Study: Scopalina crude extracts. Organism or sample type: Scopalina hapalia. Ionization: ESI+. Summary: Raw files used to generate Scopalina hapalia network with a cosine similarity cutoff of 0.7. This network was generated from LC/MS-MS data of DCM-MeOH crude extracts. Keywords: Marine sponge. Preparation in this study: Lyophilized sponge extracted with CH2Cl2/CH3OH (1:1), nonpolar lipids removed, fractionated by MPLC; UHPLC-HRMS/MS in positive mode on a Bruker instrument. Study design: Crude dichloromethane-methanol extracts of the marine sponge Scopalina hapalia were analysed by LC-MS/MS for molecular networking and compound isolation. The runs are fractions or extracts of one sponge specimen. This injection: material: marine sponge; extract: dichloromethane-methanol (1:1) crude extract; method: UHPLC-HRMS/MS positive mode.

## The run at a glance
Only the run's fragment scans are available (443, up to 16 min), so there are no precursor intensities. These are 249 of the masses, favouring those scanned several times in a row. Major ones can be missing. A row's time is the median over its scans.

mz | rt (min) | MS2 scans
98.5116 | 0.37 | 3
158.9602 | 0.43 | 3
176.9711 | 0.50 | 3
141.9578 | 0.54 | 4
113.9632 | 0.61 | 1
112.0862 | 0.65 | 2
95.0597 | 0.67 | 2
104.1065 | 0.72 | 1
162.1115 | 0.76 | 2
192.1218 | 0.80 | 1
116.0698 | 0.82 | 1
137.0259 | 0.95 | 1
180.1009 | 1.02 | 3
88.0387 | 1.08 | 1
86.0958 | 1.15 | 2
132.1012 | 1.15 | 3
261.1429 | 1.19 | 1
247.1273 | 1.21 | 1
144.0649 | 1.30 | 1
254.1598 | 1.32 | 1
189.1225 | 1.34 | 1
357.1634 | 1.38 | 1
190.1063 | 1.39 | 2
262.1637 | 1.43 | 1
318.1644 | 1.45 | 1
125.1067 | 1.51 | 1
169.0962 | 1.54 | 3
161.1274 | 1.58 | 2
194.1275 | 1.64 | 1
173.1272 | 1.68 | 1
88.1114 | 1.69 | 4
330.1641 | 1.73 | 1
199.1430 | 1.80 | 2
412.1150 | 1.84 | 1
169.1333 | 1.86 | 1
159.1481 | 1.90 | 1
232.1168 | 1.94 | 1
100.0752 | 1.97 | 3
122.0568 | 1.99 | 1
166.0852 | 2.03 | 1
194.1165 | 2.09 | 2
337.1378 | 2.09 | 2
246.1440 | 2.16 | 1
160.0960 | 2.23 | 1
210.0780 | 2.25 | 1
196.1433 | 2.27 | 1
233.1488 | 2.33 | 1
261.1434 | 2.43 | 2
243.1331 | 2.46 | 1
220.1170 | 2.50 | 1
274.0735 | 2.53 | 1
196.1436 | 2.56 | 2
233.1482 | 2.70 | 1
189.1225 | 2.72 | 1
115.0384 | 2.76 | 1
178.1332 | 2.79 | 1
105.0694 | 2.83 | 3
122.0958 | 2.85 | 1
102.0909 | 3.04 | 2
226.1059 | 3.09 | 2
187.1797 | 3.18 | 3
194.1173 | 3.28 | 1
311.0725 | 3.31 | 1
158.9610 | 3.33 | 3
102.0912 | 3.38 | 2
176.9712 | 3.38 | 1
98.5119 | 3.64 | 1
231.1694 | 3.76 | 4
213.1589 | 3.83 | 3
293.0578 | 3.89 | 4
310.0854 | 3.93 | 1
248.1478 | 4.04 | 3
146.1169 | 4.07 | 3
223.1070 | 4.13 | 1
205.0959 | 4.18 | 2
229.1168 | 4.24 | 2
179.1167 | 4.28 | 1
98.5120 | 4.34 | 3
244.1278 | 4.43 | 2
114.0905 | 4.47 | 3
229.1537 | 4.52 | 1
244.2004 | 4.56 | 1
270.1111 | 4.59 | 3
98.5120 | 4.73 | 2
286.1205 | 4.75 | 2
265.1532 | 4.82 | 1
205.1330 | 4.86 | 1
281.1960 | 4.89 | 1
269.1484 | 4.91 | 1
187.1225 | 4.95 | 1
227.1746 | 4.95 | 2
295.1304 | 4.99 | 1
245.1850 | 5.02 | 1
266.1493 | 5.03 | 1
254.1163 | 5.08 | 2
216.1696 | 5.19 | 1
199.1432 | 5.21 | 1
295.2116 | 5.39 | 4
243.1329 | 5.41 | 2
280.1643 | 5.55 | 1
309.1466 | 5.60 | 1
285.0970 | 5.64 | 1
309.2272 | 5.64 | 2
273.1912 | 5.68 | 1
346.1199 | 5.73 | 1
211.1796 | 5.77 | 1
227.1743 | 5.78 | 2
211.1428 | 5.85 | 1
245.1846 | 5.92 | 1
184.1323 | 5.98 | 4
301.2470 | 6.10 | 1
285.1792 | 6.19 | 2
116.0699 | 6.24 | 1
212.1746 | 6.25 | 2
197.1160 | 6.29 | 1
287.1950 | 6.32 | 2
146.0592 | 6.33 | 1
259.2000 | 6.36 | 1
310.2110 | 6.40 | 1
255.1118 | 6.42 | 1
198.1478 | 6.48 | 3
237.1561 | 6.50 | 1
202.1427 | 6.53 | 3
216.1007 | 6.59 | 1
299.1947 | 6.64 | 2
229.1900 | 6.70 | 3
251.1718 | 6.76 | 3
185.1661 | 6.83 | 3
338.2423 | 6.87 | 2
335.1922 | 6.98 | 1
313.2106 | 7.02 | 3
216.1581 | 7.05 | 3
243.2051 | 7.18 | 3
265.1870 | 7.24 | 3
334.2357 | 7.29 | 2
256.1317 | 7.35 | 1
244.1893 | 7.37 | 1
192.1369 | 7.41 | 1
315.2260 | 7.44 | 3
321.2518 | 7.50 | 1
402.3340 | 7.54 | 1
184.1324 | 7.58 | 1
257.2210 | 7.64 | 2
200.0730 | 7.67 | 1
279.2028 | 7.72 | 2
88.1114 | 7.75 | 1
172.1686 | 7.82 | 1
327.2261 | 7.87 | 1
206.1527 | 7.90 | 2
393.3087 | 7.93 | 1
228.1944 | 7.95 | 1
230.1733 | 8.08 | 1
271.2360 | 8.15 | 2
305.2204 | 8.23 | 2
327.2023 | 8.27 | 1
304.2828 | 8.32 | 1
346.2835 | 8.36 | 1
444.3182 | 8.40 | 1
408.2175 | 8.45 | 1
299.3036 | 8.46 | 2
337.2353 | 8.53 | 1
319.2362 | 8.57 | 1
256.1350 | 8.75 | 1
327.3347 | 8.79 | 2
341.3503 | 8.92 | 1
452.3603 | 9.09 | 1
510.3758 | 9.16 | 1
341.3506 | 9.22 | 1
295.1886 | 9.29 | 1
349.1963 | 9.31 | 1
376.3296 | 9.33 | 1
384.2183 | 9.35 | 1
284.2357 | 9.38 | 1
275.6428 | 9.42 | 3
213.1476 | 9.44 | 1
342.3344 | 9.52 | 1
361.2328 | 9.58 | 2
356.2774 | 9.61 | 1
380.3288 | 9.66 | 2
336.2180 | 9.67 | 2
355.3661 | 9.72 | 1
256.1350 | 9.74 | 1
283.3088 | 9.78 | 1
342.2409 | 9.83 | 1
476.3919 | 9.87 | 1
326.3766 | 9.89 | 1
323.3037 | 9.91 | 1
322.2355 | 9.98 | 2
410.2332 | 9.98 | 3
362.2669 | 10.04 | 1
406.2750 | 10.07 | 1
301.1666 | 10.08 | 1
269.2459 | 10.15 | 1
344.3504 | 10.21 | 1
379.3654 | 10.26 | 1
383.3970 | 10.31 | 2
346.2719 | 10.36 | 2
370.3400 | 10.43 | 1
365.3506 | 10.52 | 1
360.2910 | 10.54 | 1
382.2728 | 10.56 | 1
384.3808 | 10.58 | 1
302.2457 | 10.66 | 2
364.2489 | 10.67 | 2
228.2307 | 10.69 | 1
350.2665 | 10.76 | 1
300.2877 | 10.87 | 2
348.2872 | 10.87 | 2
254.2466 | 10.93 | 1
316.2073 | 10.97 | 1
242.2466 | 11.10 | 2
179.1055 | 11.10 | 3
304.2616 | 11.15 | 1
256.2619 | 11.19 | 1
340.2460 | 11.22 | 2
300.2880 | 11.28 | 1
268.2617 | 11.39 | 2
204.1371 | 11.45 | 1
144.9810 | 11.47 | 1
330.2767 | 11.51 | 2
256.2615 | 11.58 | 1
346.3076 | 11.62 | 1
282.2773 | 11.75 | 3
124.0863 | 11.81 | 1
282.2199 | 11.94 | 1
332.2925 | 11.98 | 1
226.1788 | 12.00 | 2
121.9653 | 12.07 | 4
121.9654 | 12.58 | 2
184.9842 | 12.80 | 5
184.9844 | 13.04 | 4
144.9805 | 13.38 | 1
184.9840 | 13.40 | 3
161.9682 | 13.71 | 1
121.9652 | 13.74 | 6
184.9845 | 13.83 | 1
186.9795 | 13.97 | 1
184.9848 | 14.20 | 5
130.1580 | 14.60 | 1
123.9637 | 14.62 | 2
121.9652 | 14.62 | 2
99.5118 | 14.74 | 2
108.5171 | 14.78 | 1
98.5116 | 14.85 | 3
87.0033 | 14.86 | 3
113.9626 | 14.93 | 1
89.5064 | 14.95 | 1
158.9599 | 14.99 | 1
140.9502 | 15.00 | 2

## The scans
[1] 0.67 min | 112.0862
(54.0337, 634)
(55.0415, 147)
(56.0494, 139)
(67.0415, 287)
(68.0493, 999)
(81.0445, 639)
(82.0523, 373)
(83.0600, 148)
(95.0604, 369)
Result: C5H9N3, seen as [M+H]+. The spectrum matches Histamine, NCCc1c[nH]cn1 (MSI level 2).
Peak assignments: 54.0337 C3H4N+ loss of C2H6N2; 56.0494 C3H6N+ loss of C2H4N2; 68.0493 C4H6N+ loss of CH4N2; 81.0445 C4H5N2+ loss of CH5N; 83.0600 C4H7N2+ loss of CH3N; 95.0604 C5H7N2+ loss of NH3

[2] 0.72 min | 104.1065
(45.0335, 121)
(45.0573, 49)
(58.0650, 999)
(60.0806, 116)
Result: Level 2: Choline | C5H14NO | [M]+ | C[N+](C)(C)CCO.
Peak assignments: 45.0335 C2H5O+ loss of C3H9N; 58.0650 C3H8N+ dimethyliminium; 60.0806 C3H10N+ protonated trimethylamine

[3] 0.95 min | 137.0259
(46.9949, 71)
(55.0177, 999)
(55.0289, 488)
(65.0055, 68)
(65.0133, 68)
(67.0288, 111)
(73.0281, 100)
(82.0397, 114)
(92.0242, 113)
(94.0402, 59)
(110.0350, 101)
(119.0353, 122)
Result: [M+H]+ of C4H8O3S; best candidate, uncertain: 3-methylsulfinylpropanoic acid, C[S+]([O-])CCC(=O)O. Some main peaks are unassigned, so the spectrum may be mixed.

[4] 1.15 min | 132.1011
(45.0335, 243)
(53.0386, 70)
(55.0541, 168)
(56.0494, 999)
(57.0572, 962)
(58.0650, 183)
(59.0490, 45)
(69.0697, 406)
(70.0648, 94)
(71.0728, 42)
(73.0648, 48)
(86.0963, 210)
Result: Tentative: Isoleucine (C6H13NO2, [M+H]+), CCC(C)C(N)C(=O)O, or a close isomer.
Peak assignments: 45.0335 C2H5O+ loss of C4H9NO; 53.0386 C4H5+; 55.0541 C4H7+ loss of C2H7NO2; 56.0494 C3H6N+ loss of C3H8O2; 58.0650 C3H8N+ loss of C3H6O2; 59.0490 C3H7O+ loss of C3H7NO; 69.0697 C5H9+ loss of CH5NO2; 70.0648 C4H8N+ loss of C2H6O2; 73.0648 C4H9O+ loss of C2H5NO; 86.0963 C5H12N+ loss of CH2O2

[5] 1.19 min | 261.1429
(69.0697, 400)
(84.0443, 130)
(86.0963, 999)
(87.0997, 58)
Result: Tentatively Leu-Glu, CC(C)CC(N)C(=O)NC(CCC(=O)O)C(=O)O or a related isomer (C11H20N2O5, [M+H]+). Class: Carboxylic acids and derivatives.
Peak assignments: 69.0697 C5H9+; 84.0443 C4H6NO+; 86.0963 C5H12N+

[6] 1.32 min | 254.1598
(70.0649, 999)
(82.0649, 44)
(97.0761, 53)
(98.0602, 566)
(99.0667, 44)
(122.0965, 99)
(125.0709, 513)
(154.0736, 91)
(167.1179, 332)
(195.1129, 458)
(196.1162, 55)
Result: Tentatively Verpacamide A, NC(N)=NCCCC1NC(=O)C2CCCN2C1=O or a related isomer (C11H19N5O2, [M+H]+).
Peak assignments: 70.0649 C4H8N+; 82.0649 C5H8N+; 97.0761 C5H9N2+; 98.0602 C5H8NO+; 122.0965 C8H12N+; 125.0709 C6H9N2O+; 167.1179 C9H15N2O+ loss of C2H5N3O; 195.1129 C10H15N2O2+ loss of CH5N3

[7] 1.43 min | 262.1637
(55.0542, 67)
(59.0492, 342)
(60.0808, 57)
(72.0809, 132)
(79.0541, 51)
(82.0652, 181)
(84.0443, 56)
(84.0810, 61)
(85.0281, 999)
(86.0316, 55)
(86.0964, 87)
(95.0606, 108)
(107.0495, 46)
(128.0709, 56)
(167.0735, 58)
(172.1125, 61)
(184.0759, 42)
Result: Lipid: CAR 5:0;O (C12H23NO5, [M+H]+).
Peak assignments: 55.0542 C4H7+; 59.0492 C3H7O+; 60.0808 C3H10N+; 72.0809 C4H10N+; 79.0541 C6H7+; 82.0652 C5H8N+; 84.0443 C4H6NO+; 84.0810 C5H10N+; 85.0281 C4H5O2+; 86.0964 C5H12N+; 107.0495 C7H7O+; 128.0709 C6H10NO2+; 172.1125 C12H14N+

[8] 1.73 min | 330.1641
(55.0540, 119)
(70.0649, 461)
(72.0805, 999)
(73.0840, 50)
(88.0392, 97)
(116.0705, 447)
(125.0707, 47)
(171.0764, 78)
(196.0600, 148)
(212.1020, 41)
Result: [M+H]+ of C14H23N3O6; probably Val-Asp-Pro, CC(C)C(N)C(=O)NC(CC(=O)O)C(=O)N1CCCC1C(=O)O or a near isomer. Class: Carboxylic acids and derivatives.
Peak assignments: 55.0540 C4H7+; 70.0649 C4H8N+; 72.0805 C4H10N+; 88.0392 C3H6NO2+; 116.0705 C5H10NO2+; 125.0707 C6H9N2O+; 171.0764 C7H11N2O3+; 196.0600 C9H10NO4+; 212.1020 C9H14N3O3+

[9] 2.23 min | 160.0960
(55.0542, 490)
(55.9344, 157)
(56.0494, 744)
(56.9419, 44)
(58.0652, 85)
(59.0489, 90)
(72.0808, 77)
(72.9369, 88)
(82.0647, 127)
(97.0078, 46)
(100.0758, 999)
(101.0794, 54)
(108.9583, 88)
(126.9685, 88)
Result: [M+H]+ of C7H13NO3; probably C2:0 N-Acyl 5-aminovaleric acid, CC(=O)NCCCCC(=O)O or a near isomer.
Chance of each structure for C7H13NO3 [M+H]+: 0.46 C2:0 N-Acyl 5-aminovaleric acid, CC(=O)NCCCCC(=O)O; 0.54 other
Peak assignments: 55.0542 C4H7+; 56.0494 C3H6N+; 58.0652 C3H8N+; 59.0489 C3H7O+; 72.0808 C4H10N+ loss of C3H4O3; 82.0647 C5H8N+ loss of C2H6O3; 100.0758 C5H10NO+ loss of C2H4O2

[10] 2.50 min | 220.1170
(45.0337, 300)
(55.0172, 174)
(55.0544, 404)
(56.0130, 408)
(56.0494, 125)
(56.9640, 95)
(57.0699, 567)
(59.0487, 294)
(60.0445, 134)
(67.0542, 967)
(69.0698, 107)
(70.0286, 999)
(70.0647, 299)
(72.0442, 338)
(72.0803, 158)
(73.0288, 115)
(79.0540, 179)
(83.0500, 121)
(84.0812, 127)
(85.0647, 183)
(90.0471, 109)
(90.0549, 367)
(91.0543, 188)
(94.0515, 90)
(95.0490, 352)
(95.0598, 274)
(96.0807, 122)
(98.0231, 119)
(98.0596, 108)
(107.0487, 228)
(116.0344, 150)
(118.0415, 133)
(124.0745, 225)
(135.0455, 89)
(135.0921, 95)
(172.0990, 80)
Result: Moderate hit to pantothenic acid, O=C(O)CCNC(=O)C(O)C(C)(C)CO; C9H17NO5 as [M+H]+. The formula is firmer than the structure.
Peak assignments: 55.0172 C3H3O+; 55.0544 C4H7+; 56.0130 C2H2NO+; 57.0699 C4H9+; 59.0487 C3H7O+; 60.0445 C2H6NO+; 67.0542 C5H7+; 69.0698 C5H9+; 70.0286 C3H4NO+; 72.0442 C3H6NO+; 73.0288 C3H5O2+; 79.0540 C6H7+; 85.0647 C5H9O+; 90.0549 C3H8NO2+; 95.0490 C6H7O+; 96.0807 C6H10N+; 98.0231 C4H4NO2+; 116.0344 C4H6NO3+; 124.0745 C7H10NO+

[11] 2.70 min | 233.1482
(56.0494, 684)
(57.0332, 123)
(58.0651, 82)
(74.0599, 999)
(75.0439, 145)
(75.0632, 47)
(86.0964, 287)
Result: [M+H]+ of C10H20N2O4. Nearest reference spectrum Threonylleucine, CC(C)CC(NC(=O)C(N)C(C)O)C(=O)O; the fit is partial, so an isomer is as likely.
Peak assignments: 56.0494 C3H6N+; 57.0332 C3H5O+; 58.0651 C3H8N+; 74.0599 C3H8NO+; 86.0964 C5H12N+

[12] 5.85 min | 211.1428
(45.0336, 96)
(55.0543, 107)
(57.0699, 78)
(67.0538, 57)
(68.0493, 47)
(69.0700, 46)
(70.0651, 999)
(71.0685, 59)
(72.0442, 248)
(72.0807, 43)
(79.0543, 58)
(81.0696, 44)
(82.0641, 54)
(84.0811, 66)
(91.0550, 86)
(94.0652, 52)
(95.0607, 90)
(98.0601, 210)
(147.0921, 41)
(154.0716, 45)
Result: [M+H]+ of C11H18N2O2; probably Cyclo(proline-leucine), CC(C)CC1NC(=O)C2CCCN2C1=O or a near isomer.
Chance of each structure for C11H18N2O2 [M+H]+: 0.48 Cyclo(proline-leucine), CC(C)CC1NC(=O)C2CCCN2C1=O; 0.06 CC(C)C1C(=O)N2CCCC2C(=O)N1C; 0.46 other
Peak assignments: 45.0336 C2H5O+; 55.0543 C4H7+; 57.0699 C4H9+; 67.0538 C5H7+; 68.0493 C4H6N+; 69.0700 C5H9+; 70.0651 C4H8N+; 72.0442 C3H6NO+; 72.0807 C4H10N+; 79.0543 C6H7+; 81.0696 C6H9+; 82.0641 C5H8N+; 84.0811 C5H10N+; 91.0550 C7H7+; 94.0652 C6H8N+; 95.0607 C5H7N2+; 98.0601 C5H8NO+; 147.0921 C9H11N2+

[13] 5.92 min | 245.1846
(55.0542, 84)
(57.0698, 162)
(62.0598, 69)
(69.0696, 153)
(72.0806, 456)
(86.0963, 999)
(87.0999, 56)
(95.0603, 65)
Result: Tentatively H-Leu-Ile-OH, CCC(C)C(NC(=O)C(N)CC(C)C)C(=O)O or a related isomer (C12H24N2O3, [M+H]+).
Chance of each structure for C12H24N2O3 [M+H]+: 0.06 H-Leu-Ile-OH, CCC(C)C(NC(=O)C(N)CC(C)C)C(=O)O; 0.04 3-amino-2-hydroxy-5-methyl-N-(3-methylbutanoyl)hexanamide, CC(C)CC(=O)NC(=O)C(O)C(N)CC(C)C; 0.90 other
Peak assignments: 55.0542 C4H7+; 57.0698 C4H9+; 62.0598 C2H8NO+; 69.0696 C5H9+; 72.0806 C4H10N+; 86.0963 C5H12N+; 95.0603 C5H7N2+

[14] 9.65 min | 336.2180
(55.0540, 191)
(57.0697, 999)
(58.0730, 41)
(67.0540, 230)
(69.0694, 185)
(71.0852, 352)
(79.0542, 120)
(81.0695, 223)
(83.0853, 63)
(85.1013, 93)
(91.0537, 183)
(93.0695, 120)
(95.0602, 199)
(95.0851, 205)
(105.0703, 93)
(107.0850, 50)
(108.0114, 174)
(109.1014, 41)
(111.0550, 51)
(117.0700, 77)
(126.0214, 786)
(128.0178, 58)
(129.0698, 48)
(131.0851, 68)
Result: Tentatively N-tetradecanoyl-taurine, CCCCCCCCCCCCCC(=O)NCCS(=O)(=O)O or a related isomer (C16H33NO4S, [M+H]+).
Peak assignments: 55.0540 C4H7+; 57.0697 C4H9+; 67.0540 C5H7+; 69.0694 C5H9+; 71.0852 C5H11+; 79.0542 C6H7+; 81.0695 C6H9+; 83.0853 C6H11+; 85.1013 C6H13+; 91.0537 C7H7+; 93.0695 C7H9+; 95.0851 C7H11+; 105.0703 C8H9+; 107.0850 C8H11+; 108.0114 C2H6NO2S+; 109.1014 C8H13+; 117.0700 C9H9+; 126.0214 C2H8NO3S+; 129.0698 C10H9+; 131.0851 C10H11+

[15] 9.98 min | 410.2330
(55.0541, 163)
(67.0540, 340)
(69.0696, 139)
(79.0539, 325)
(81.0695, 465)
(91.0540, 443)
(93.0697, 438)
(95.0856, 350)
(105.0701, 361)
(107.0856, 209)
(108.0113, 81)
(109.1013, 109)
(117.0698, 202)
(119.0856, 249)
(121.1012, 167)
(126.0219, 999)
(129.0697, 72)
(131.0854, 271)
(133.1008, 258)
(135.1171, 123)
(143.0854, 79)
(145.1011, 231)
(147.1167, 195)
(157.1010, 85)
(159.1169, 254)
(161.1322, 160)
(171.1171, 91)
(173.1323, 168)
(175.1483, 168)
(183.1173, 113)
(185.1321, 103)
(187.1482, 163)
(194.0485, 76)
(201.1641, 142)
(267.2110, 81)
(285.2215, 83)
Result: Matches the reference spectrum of FA 20:5 amide of taurine: C22H35NO4S, ion [M+H]+.
Peak assignments: 79.0539 C6H7+; 81.0695 C6H9+; 91.0540 C7H7+; 93.0697 C7H9+; 95.0856 C7H11+; 105.0701 C8H9+; 107.0856 C8H11+; 109.1013 C8H13+; 117.0698 C9H9+; 119.0856 C9H11+; 121.1012 C9H13+; 126.0219 C2H8NO3S+; 129.0697 C10H9+; 131.0854 C10H11+; 133.1008 C10H13+; 135.1171 C10H15+; 143.0854 C11H11+; 145.1011 C11H13+; 147.1167 C11H15+; 157.1010 C12H13+; 159.1169 C12H15+; 161.1322 C12H17+; 171.1171 C13H15+; 173.1323 C13H17+; 175.1483 C13H19+; 183.1173 C14H15+; 185.1321 C14H17+; 187.1482 C14H19+; 194.0485 C6H12NO4S+; 201.1641 C15H21+; 267.2110 C20H27+; 285.2215 C20H29O+

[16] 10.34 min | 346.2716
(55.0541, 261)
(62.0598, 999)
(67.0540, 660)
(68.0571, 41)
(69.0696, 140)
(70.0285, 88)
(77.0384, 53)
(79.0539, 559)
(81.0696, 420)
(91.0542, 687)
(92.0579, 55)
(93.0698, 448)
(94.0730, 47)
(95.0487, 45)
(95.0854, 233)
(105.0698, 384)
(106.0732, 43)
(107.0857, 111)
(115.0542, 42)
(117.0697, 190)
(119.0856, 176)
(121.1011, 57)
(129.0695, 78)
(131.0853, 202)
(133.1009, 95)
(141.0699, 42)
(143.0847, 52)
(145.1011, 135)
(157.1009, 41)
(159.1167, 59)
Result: NAE 20:5, C22H35NO2, [M+H]+; N-acylethanolamine by its class-specific fragments.
Peak assignments: 55.0541 C4H7+; 62.0598 C2H8NO+; 67.0540 C5H7+; 69.0696 C5H9+; 70.0285 C3H4NO+; 77.0384 C6H5+; 79.0539 C6H7+; 81.0696 C6H9+; 91.0542 C7H7+; 93.0698 C7H9+; 95.0487 C6H7O+; 95.0854 C7H11+; 105.0698 C8H9+; 107.0857 C8H11+; 115.0542 C9H7+; 117.0697 C9H9+; 119.0856 C9H11+; 121.1011 C9H13+; 129.0695 C10H9+; 131.0853 C10H11+; 133.1009 C10H13+; 141.0699 C11H9+; 143.0847 C11H11+; 145.1011 C11H13+; 157.1009 C12H13+; 159.1167 C12H15+

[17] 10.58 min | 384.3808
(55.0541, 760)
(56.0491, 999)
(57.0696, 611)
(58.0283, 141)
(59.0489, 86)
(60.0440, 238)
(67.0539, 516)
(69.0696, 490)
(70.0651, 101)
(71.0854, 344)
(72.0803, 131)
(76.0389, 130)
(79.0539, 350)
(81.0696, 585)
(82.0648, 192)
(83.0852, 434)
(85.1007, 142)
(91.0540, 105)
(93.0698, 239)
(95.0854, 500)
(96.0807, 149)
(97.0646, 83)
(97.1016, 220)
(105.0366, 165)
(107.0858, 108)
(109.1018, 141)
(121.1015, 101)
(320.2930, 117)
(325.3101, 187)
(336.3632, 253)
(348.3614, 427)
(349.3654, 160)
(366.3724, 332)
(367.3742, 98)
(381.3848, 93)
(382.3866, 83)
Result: Likely the lipid SPB 24:1;O2 (C24H49NO2, [M+H]+).
Peak assignments: 55.0541 C4H7+; 56.0491 C3H6N+; 57.0696 C4H9+; 58.0283 C2H4NO+; 59.0489 C3H7O+; 60.0440 C2H6NO+; 67.0539 C5H7+; 69.0696 C5H9+; 70.0651 C4H8N+; 71.0854 C5H11+; 72.0803 C4H10N+; 76.0389 C2H6NO2+; 79.0539 C6H7+; 81.0696 C6H9+; 82.0648 C5H8N+; 83.0852 C6H11+; 85.1007 C6H13+; 91.0540 C7H7+; 93.0698 C7H9+; 95.0854 C7H11+; 96.0807 C6H10N+; 97.0646 C6H9O+; 97.1016 C7H13+; 107.0858 C8H11+; 109.1018 C8H13+; 121.1015 C9H13+; 325.3101 C21H41O2+ loss of C3H9N; 336.3632 C23H46N+ loss of CH4O2; 348.3614 C24H46N+ loss of 2 H2O; 366.3724 C24H48NO+ loss of H2O

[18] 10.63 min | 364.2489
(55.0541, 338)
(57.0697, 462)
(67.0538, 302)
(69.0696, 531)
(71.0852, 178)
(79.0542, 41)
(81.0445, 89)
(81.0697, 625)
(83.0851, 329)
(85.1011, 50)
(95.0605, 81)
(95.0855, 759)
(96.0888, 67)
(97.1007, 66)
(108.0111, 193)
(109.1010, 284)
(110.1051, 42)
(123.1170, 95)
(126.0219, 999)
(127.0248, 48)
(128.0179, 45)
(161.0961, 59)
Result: Formula C18H37NO4S, ion [M+H]+. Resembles Tau-C16:0 (C(CCCCCC)CCCCCCCCC(=O)NCCS(=O)(=O)O) but not peak for peak; possibly an isomer. Chain, branch and double-bond positions are not determined.
Peak assignments: 55.0541 C4H7+; 57.0697 C4H9+; 67.0538 C5H7+; 69.0696 C5H9+; 71.0852 C5H11+; 81.0697 C6H9+; 83.0851 C6H11+; 85.1011 C6H13+; 95.0855 C7H11+; 97.1007 C7H13+; 108.0111 C2H6NO2S+; 109.1010 C8H13+; 123.1170 C9H15+; 126.0219 C2H8NO3S+

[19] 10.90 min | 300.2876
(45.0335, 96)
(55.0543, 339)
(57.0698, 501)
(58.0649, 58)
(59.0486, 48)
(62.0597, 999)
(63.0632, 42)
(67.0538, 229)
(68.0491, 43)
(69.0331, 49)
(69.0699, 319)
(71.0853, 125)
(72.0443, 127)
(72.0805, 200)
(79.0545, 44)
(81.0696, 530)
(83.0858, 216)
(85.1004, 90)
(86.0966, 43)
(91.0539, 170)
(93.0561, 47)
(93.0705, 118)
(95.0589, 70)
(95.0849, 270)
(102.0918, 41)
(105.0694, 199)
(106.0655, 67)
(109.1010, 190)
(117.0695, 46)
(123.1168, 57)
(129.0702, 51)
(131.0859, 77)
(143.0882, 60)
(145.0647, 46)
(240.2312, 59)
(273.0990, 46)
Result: Lipid: NAE 16:0 (C18H37NO2, [M+H]+).
Peak assignments: 45.0335 C2H5O+; 55.0543 C4H7+; 57.0698 C4H9+; 58.0649 C3H8N+; 59.0486 C3H7O+; 62.0597 C2H8NO+; 67.0538 C5H7+; 68.0491 C4H6N+; 69.0331 C4H5O+; 69.0699 C5H9+; 71.0853 C5H11+; 72.0443 C3H6NO+; 72.0805 C4H10N+; 79.0545 C6H7+; 81.0696 C6H9+; 83.0858 C6H11+; 85.1004 C6H13+; 91.0539 C7H7+; 93.0705 C7H9+; 95.0849 C7H11+; 102.0918 C5H12NO+; 105.0694 C8H9+; 109.1010 C8H13+; 123.1168 C9H15+; 240.2312 C15H30NO+ loss of C3H8O

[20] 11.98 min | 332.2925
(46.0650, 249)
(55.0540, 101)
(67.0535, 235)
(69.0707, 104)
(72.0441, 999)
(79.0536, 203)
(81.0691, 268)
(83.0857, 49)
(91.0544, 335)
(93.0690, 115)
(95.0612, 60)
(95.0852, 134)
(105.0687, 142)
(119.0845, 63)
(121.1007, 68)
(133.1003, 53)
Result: Tentatively the lipid FA 20:4 amide of dimethylamine (C22H37NO, [M+H]+).
Peak assignments: 46.0650 C2H8N+; 55.0540 C4H7+; 67.0535 C5H7+; 69.0707 C5H9+; 72.0441 C3H6NO+; 79.0536 C6H7+; 81.0691 C6H9+; 83.0857 C6H11+; 91.0544 C7H7+; 93.0690 C7H9+; 95.0852 C7H11+; 105.0687 C8H9+; 119.0845 C9H11+; 121.1007 C9H13+; 133.1003 C10H13+

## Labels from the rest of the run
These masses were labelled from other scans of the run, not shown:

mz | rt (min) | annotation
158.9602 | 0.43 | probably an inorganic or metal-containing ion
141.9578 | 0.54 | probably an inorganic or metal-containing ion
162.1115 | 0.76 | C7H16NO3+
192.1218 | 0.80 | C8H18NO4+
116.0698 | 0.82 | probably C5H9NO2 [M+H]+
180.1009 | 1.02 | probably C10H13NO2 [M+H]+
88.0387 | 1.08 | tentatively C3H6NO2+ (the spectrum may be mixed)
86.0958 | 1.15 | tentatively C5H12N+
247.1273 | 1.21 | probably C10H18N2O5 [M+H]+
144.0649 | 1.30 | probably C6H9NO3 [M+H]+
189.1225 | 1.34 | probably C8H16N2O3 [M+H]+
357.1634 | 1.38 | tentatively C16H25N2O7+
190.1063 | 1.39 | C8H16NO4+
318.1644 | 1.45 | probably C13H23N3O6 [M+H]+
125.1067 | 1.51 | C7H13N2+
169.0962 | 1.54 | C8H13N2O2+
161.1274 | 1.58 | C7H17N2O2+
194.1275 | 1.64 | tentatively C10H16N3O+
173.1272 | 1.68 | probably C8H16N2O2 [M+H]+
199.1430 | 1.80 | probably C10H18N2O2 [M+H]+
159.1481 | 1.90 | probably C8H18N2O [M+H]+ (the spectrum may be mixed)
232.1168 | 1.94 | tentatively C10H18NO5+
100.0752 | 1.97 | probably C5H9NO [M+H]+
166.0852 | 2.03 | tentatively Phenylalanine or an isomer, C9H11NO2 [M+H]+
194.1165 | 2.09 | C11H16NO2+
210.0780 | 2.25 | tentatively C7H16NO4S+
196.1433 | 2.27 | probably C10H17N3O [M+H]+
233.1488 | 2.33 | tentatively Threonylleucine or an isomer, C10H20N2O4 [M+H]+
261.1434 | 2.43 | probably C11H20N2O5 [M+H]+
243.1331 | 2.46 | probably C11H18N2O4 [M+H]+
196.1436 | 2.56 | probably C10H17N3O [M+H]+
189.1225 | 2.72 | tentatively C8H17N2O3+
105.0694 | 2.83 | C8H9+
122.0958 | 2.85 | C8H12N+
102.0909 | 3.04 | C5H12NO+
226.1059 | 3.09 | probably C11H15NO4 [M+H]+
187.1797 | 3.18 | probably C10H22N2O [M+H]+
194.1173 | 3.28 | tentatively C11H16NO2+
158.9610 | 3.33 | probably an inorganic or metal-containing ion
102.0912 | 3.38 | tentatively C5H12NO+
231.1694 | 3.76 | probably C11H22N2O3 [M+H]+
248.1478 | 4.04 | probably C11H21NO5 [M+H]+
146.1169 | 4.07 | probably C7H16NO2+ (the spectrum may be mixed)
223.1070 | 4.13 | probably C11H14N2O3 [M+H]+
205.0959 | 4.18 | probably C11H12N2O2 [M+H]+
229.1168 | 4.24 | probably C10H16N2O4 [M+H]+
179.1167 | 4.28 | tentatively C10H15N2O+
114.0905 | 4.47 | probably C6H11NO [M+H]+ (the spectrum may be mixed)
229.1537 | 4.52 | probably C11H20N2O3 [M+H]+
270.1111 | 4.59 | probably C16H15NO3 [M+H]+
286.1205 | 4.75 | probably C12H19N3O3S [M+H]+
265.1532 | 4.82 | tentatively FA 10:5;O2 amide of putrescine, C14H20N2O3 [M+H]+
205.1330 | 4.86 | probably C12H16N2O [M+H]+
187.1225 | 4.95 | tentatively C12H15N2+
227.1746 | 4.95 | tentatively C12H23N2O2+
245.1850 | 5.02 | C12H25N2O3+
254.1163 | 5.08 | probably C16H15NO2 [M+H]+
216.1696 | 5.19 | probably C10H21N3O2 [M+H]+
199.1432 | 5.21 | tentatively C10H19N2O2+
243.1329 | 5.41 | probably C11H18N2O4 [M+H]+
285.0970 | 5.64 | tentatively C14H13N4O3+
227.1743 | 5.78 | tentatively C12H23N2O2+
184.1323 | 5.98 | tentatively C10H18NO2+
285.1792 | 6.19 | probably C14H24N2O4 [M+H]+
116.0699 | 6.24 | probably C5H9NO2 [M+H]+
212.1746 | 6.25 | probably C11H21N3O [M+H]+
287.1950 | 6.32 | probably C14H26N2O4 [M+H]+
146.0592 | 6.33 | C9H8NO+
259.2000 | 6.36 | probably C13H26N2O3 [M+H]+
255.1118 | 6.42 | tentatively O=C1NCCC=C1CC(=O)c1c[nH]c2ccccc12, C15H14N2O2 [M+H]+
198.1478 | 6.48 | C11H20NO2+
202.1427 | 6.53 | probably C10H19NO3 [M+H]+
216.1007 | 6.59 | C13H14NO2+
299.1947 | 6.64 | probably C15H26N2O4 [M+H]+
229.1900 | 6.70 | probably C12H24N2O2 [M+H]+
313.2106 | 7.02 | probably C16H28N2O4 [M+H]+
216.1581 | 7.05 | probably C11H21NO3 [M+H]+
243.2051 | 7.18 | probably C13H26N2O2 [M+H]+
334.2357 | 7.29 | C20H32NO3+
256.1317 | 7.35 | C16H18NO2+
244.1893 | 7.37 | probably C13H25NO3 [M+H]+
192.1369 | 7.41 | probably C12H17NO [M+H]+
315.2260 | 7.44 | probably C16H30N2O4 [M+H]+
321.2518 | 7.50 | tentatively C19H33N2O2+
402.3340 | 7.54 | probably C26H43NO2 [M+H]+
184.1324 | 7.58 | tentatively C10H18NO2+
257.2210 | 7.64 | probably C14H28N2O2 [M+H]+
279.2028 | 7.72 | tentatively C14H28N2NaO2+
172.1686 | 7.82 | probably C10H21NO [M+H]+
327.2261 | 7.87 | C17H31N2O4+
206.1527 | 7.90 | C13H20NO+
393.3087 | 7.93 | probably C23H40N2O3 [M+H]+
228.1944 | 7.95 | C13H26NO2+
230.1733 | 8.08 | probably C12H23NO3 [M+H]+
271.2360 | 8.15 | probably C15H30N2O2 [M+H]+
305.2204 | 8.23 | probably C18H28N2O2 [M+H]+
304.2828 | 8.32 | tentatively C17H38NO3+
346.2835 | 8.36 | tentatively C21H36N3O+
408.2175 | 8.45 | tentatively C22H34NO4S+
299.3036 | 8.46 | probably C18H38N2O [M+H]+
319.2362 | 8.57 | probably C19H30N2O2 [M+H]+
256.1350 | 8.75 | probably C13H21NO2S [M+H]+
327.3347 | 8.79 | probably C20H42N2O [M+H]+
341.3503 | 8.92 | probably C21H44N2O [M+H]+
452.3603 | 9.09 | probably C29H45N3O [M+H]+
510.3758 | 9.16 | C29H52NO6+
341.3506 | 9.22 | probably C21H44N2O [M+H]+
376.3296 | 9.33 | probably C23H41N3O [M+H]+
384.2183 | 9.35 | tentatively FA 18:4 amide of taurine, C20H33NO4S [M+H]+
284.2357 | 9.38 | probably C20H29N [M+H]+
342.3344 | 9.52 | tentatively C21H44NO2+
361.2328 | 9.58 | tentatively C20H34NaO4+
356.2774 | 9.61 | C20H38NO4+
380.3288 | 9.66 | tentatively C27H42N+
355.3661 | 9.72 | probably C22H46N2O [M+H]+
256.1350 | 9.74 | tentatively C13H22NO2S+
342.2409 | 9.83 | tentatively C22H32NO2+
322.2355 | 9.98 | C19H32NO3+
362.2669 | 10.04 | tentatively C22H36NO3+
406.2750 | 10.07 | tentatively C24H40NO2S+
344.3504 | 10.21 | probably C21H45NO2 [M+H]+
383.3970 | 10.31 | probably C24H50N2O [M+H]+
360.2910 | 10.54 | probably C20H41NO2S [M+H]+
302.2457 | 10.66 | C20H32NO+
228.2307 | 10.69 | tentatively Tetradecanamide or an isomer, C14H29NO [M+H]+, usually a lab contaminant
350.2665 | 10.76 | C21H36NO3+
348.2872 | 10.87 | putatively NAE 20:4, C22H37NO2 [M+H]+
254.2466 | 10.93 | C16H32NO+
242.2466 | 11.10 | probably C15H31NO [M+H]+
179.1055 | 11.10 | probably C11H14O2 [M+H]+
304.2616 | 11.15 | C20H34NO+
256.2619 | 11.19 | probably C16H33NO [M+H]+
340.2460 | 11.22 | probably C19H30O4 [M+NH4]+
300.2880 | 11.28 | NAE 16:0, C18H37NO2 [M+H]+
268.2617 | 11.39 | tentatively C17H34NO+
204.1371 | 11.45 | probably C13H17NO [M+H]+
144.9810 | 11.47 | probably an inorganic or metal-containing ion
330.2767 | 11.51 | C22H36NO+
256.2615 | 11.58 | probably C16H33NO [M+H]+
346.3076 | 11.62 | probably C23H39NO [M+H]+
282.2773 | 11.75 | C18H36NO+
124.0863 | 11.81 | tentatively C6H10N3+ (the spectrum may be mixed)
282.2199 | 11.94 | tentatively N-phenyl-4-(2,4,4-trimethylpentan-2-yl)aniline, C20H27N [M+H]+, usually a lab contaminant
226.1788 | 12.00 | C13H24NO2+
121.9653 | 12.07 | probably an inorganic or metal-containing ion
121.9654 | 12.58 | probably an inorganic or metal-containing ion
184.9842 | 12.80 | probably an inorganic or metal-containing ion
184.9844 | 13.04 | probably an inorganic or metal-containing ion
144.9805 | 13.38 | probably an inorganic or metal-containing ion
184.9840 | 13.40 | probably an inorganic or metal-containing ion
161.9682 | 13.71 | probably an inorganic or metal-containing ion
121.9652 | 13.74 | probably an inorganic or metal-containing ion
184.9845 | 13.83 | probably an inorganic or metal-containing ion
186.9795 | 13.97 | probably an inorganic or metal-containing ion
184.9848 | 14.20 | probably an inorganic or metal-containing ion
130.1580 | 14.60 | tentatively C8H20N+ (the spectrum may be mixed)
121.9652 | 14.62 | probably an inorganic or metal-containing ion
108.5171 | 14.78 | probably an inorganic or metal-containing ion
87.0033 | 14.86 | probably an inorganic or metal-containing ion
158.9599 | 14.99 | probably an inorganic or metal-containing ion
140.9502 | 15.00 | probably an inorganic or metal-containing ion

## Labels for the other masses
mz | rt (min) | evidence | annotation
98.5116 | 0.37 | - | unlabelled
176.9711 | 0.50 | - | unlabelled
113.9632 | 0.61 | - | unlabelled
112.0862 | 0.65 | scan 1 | putatively Histamine, C5H9N3 [M+H]+
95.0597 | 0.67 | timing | probably [M+H-NH3]+ of the molecule that gives 112.0862 (putatively Histamine)
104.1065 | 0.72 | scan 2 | putatively Choline, C5H14NO [M]+
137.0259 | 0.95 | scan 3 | tentatively 3-methylsulfinylpropanoic acid, C4H8O3S [M+H]+ (the spectrum may be mixed)
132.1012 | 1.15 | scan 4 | tentatively Isoleucine or an isomer, C6H13NO2 [M+H]+
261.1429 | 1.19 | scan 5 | tentatively Leu-Glu or an isomer, C11H20N2O5 [M+H]+
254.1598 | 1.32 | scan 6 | tentatively Verpacamide A or an isomer, C11H19N5O2 [M+H]+
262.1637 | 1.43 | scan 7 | CAR 5:0;O, C12H23NO5 [M+H]+
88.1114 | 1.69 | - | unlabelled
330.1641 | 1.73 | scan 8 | likely Val-Asp-Pro or an isomer, C14H23N3O6 [M+H]+
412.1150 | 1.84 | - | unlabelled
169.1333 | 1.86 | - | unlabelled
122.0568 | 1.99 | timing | probably [M+Na]+ of the molecule that gives 100.0752 (C5H9NO)
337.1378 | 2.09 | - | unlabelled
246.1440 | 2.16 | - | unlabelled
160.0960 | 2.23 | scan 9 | likely C2:0 N-Acyl 5-aminovaleric acid or an isomer, C7H13NO3 [M+H]+
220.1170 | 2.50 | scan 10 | tentatively pantothenic acid or an isomer, C9H17NO5 [M+H]+
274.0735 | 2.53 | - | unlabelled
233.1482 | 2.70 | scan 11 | tentatively Threonylleucine or an isomer, C10H20N2O4 [M+H]+
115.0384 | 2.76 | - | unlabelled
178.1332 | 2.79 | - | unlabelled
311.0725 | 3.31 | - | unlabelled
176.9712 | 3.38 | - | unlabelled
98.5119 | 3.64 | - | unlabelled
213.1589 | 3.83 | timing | probably [M+H-H2O]+ of the molecule that gives 231.1694 (C11H22N2O3)
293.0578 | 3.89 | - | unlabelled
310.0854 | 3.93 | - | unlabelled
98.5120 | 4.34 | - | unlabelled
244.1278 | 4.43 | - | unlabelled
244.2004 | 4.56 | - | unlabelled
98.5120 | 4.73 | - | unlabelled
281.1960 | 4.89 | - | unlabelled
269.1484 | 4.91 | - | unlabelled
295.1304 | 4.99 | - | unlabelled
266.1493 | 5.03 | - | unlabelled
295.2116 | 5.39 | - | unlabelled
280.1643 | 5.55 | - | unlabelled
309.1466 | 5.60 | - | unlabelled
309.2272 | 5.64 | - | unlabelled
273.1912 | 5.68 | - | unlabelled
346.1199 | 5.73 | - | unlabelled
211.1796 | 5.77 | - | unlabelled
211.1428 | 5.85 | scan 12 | likely Cyclo(proline-leucine) or an isomer, C11H18N2O2 [M+H]+
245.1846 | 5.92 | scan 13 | tentatively H-Leu-Ile-OH or an isomer, C12H24N2O3 [M+H]+
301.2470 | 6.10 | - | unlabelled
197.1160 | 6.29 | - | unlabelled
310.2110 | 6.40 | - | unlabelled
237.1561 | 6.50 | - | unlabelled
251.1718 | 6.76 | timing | probably [M+Na]+ of the molecule that gives 229.1900 (C12H24N2O2)
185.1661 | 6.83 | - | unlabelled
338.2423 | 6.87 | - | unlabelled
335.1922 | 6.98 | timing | probably [M+Na]+ of the molecule that gives 313.2106 (C16H28N2O4)
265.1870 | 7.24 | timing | probably [M+Na]+ of the molecule that gives 243.2051 (C13H26N2O2)
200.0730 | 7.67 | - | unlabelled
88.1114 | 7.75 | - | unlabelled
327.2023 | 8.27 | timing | probably [M+Na]+ of the molecule that gives 305.2204 (C18H28N2O2)
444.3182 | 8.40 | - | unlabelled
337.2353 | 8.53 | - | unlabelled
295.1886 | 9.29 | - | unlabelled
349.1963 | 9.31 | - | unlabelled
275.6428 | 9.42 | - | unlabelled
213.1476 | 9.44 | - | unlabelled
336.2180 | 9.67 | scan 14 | tentatively N-tetradecanoyl-taurine or an isomer, C16H33NO4S [M+H]+
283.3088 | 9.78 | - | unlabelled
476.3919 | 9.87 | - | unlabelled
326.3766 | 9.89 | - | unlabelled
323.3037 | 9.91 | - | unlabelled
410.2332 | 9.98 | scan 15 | putatively FA 20:5 amide of taurine, C22H35NO4S [M+H]+
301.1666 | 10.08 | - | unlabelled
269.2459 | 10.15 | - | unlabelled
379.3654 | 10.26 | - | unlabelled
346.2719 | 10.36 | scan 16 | NAE 20:5, C22H35NO2 [M+H]+
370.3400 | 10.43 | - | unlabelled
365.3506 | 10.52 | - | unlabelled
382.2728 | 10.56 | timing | probably [M+Na]+ of the molecule that gives 360.2910 (C20H41NO2S)
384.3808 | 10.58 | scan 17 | likely SPB 24:1;O2, C24H49NO2 [M+H]+
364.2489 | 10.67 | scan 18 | tentatively Tau-C16:0 or an isomer, C18H37NO4S [M+H]+
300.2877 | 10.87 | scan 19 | NAE 16:0, C18H37NO2 [M+H]+
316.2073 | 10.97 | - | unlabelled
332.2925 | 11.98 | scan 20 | tentatively FA 20:4 amide of dimethylamine, C22H37NO [M+H]+
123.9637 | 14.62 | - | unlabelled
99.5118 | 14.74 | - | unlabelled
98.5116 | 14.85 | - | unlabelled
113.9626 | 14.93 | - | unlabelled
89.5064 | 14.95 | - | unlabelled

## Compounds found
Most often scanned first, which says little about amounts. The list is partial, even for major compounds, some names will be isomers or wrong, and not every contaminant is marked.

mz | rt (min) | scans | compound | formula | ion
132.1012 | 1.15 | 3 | tentatively Isoleucine or an isomer | C6H13NO2 | [M+H]+
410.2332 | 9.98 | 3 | putatively FA 20:5 amide of taurine | C22H35NO4S | [M+H]+
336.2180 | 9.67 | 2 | tentatively N-tetradecanoyl-taurine or an isomer | C16H33NO4S | [M+H]+
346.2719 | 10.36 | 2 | NAE 20:5 | C22H35NO2 | [M+H]+
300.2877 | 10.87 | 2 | NAE 16:0 | C18H37NO2 | [M+H]+
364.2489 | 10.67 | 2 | tentatively Tau-C16:0 or an isomer | C18H37NO4S | [M+H]+
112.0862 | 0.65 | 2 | putatively Histamine | C5H9N3 | [M+H]+
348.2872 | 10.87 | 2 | putatively NAE 20:4 | C22H37NO2 | [M+H]+
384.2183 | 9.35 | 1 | tentatively FA 18:4 amide of taurine | C20H33NO4S | [M+H]+
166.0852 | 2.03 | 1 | tentatively Phenylalanine or an isomer | C9H11NO2 | [M+H]+
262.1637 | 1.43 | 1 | CAR 5:0;O | C12H23NO5 | [M+H]+
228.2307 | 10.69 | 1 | tentatively Tetradecanamide or an isomer, usually a lab contaminant | C14H29NO | [M+H]+
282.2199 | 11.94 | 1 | tentatively N-phenyl-4-(2,4,4-trimethylpentan-2-yl)aniline, usually a lab contaminant | C20H27N | [M+H]+
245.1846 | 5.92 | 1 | tentatively H-Leu-Ile-OH or an isomer | C12H24N2O3 | [M+H]+
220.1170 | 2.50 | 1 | tentatively pantothenic acid or an isomer | C9H17NO5 | [M+H]+
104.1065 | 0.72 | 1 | putatively Choline | C5H14NO | [M]+
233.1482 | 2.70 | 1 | tentatively Threonylleucine or an isomer | C10H20N2O4 | [M+H]+
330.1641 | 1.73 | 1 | likely Val-Asp-Pro or an isomer | C14H23N3O6 | [M+H]+
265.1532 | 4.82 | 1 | tentatively FA 10:5;O2 amide of putrescine | C14H20N2O3 | [M+H]+
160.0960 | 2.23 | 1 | likely C2:0 N-Acyl 5-aminovaleric acid or an isomer | C7H13NO3 | [M+H]+
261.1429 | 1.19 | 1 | tentatively Leu-Glu or an isomer | C11H20N2O5 | [M+H]+
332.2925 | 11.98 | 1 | tentatively FA 20:4 amide of dimethylamine | C22H37NO | [M+H]+
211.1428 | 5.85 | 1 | likely Cyclo(proline-leucine) or an isomer | C11H18N2O2 | [M+H]+
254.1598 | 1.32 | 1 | tentatively Verpacamide A or an isomer | C11H19N5O2 | [M+H]+
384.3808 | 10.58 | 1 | likely SPB 24:1;O2 | C24H49NO2 | [M+H]+
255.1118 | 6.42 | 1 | tentatively O=C1NCCC=C1CC(=O)c1c[nH]c2ccccc12 | C15H14N2O2 | [M+H]+
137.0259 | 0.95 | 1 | tentatively 3-methylsulfinylpropanoic acid (the spectrum may be mixed) | C4H8O3S | [M+H]+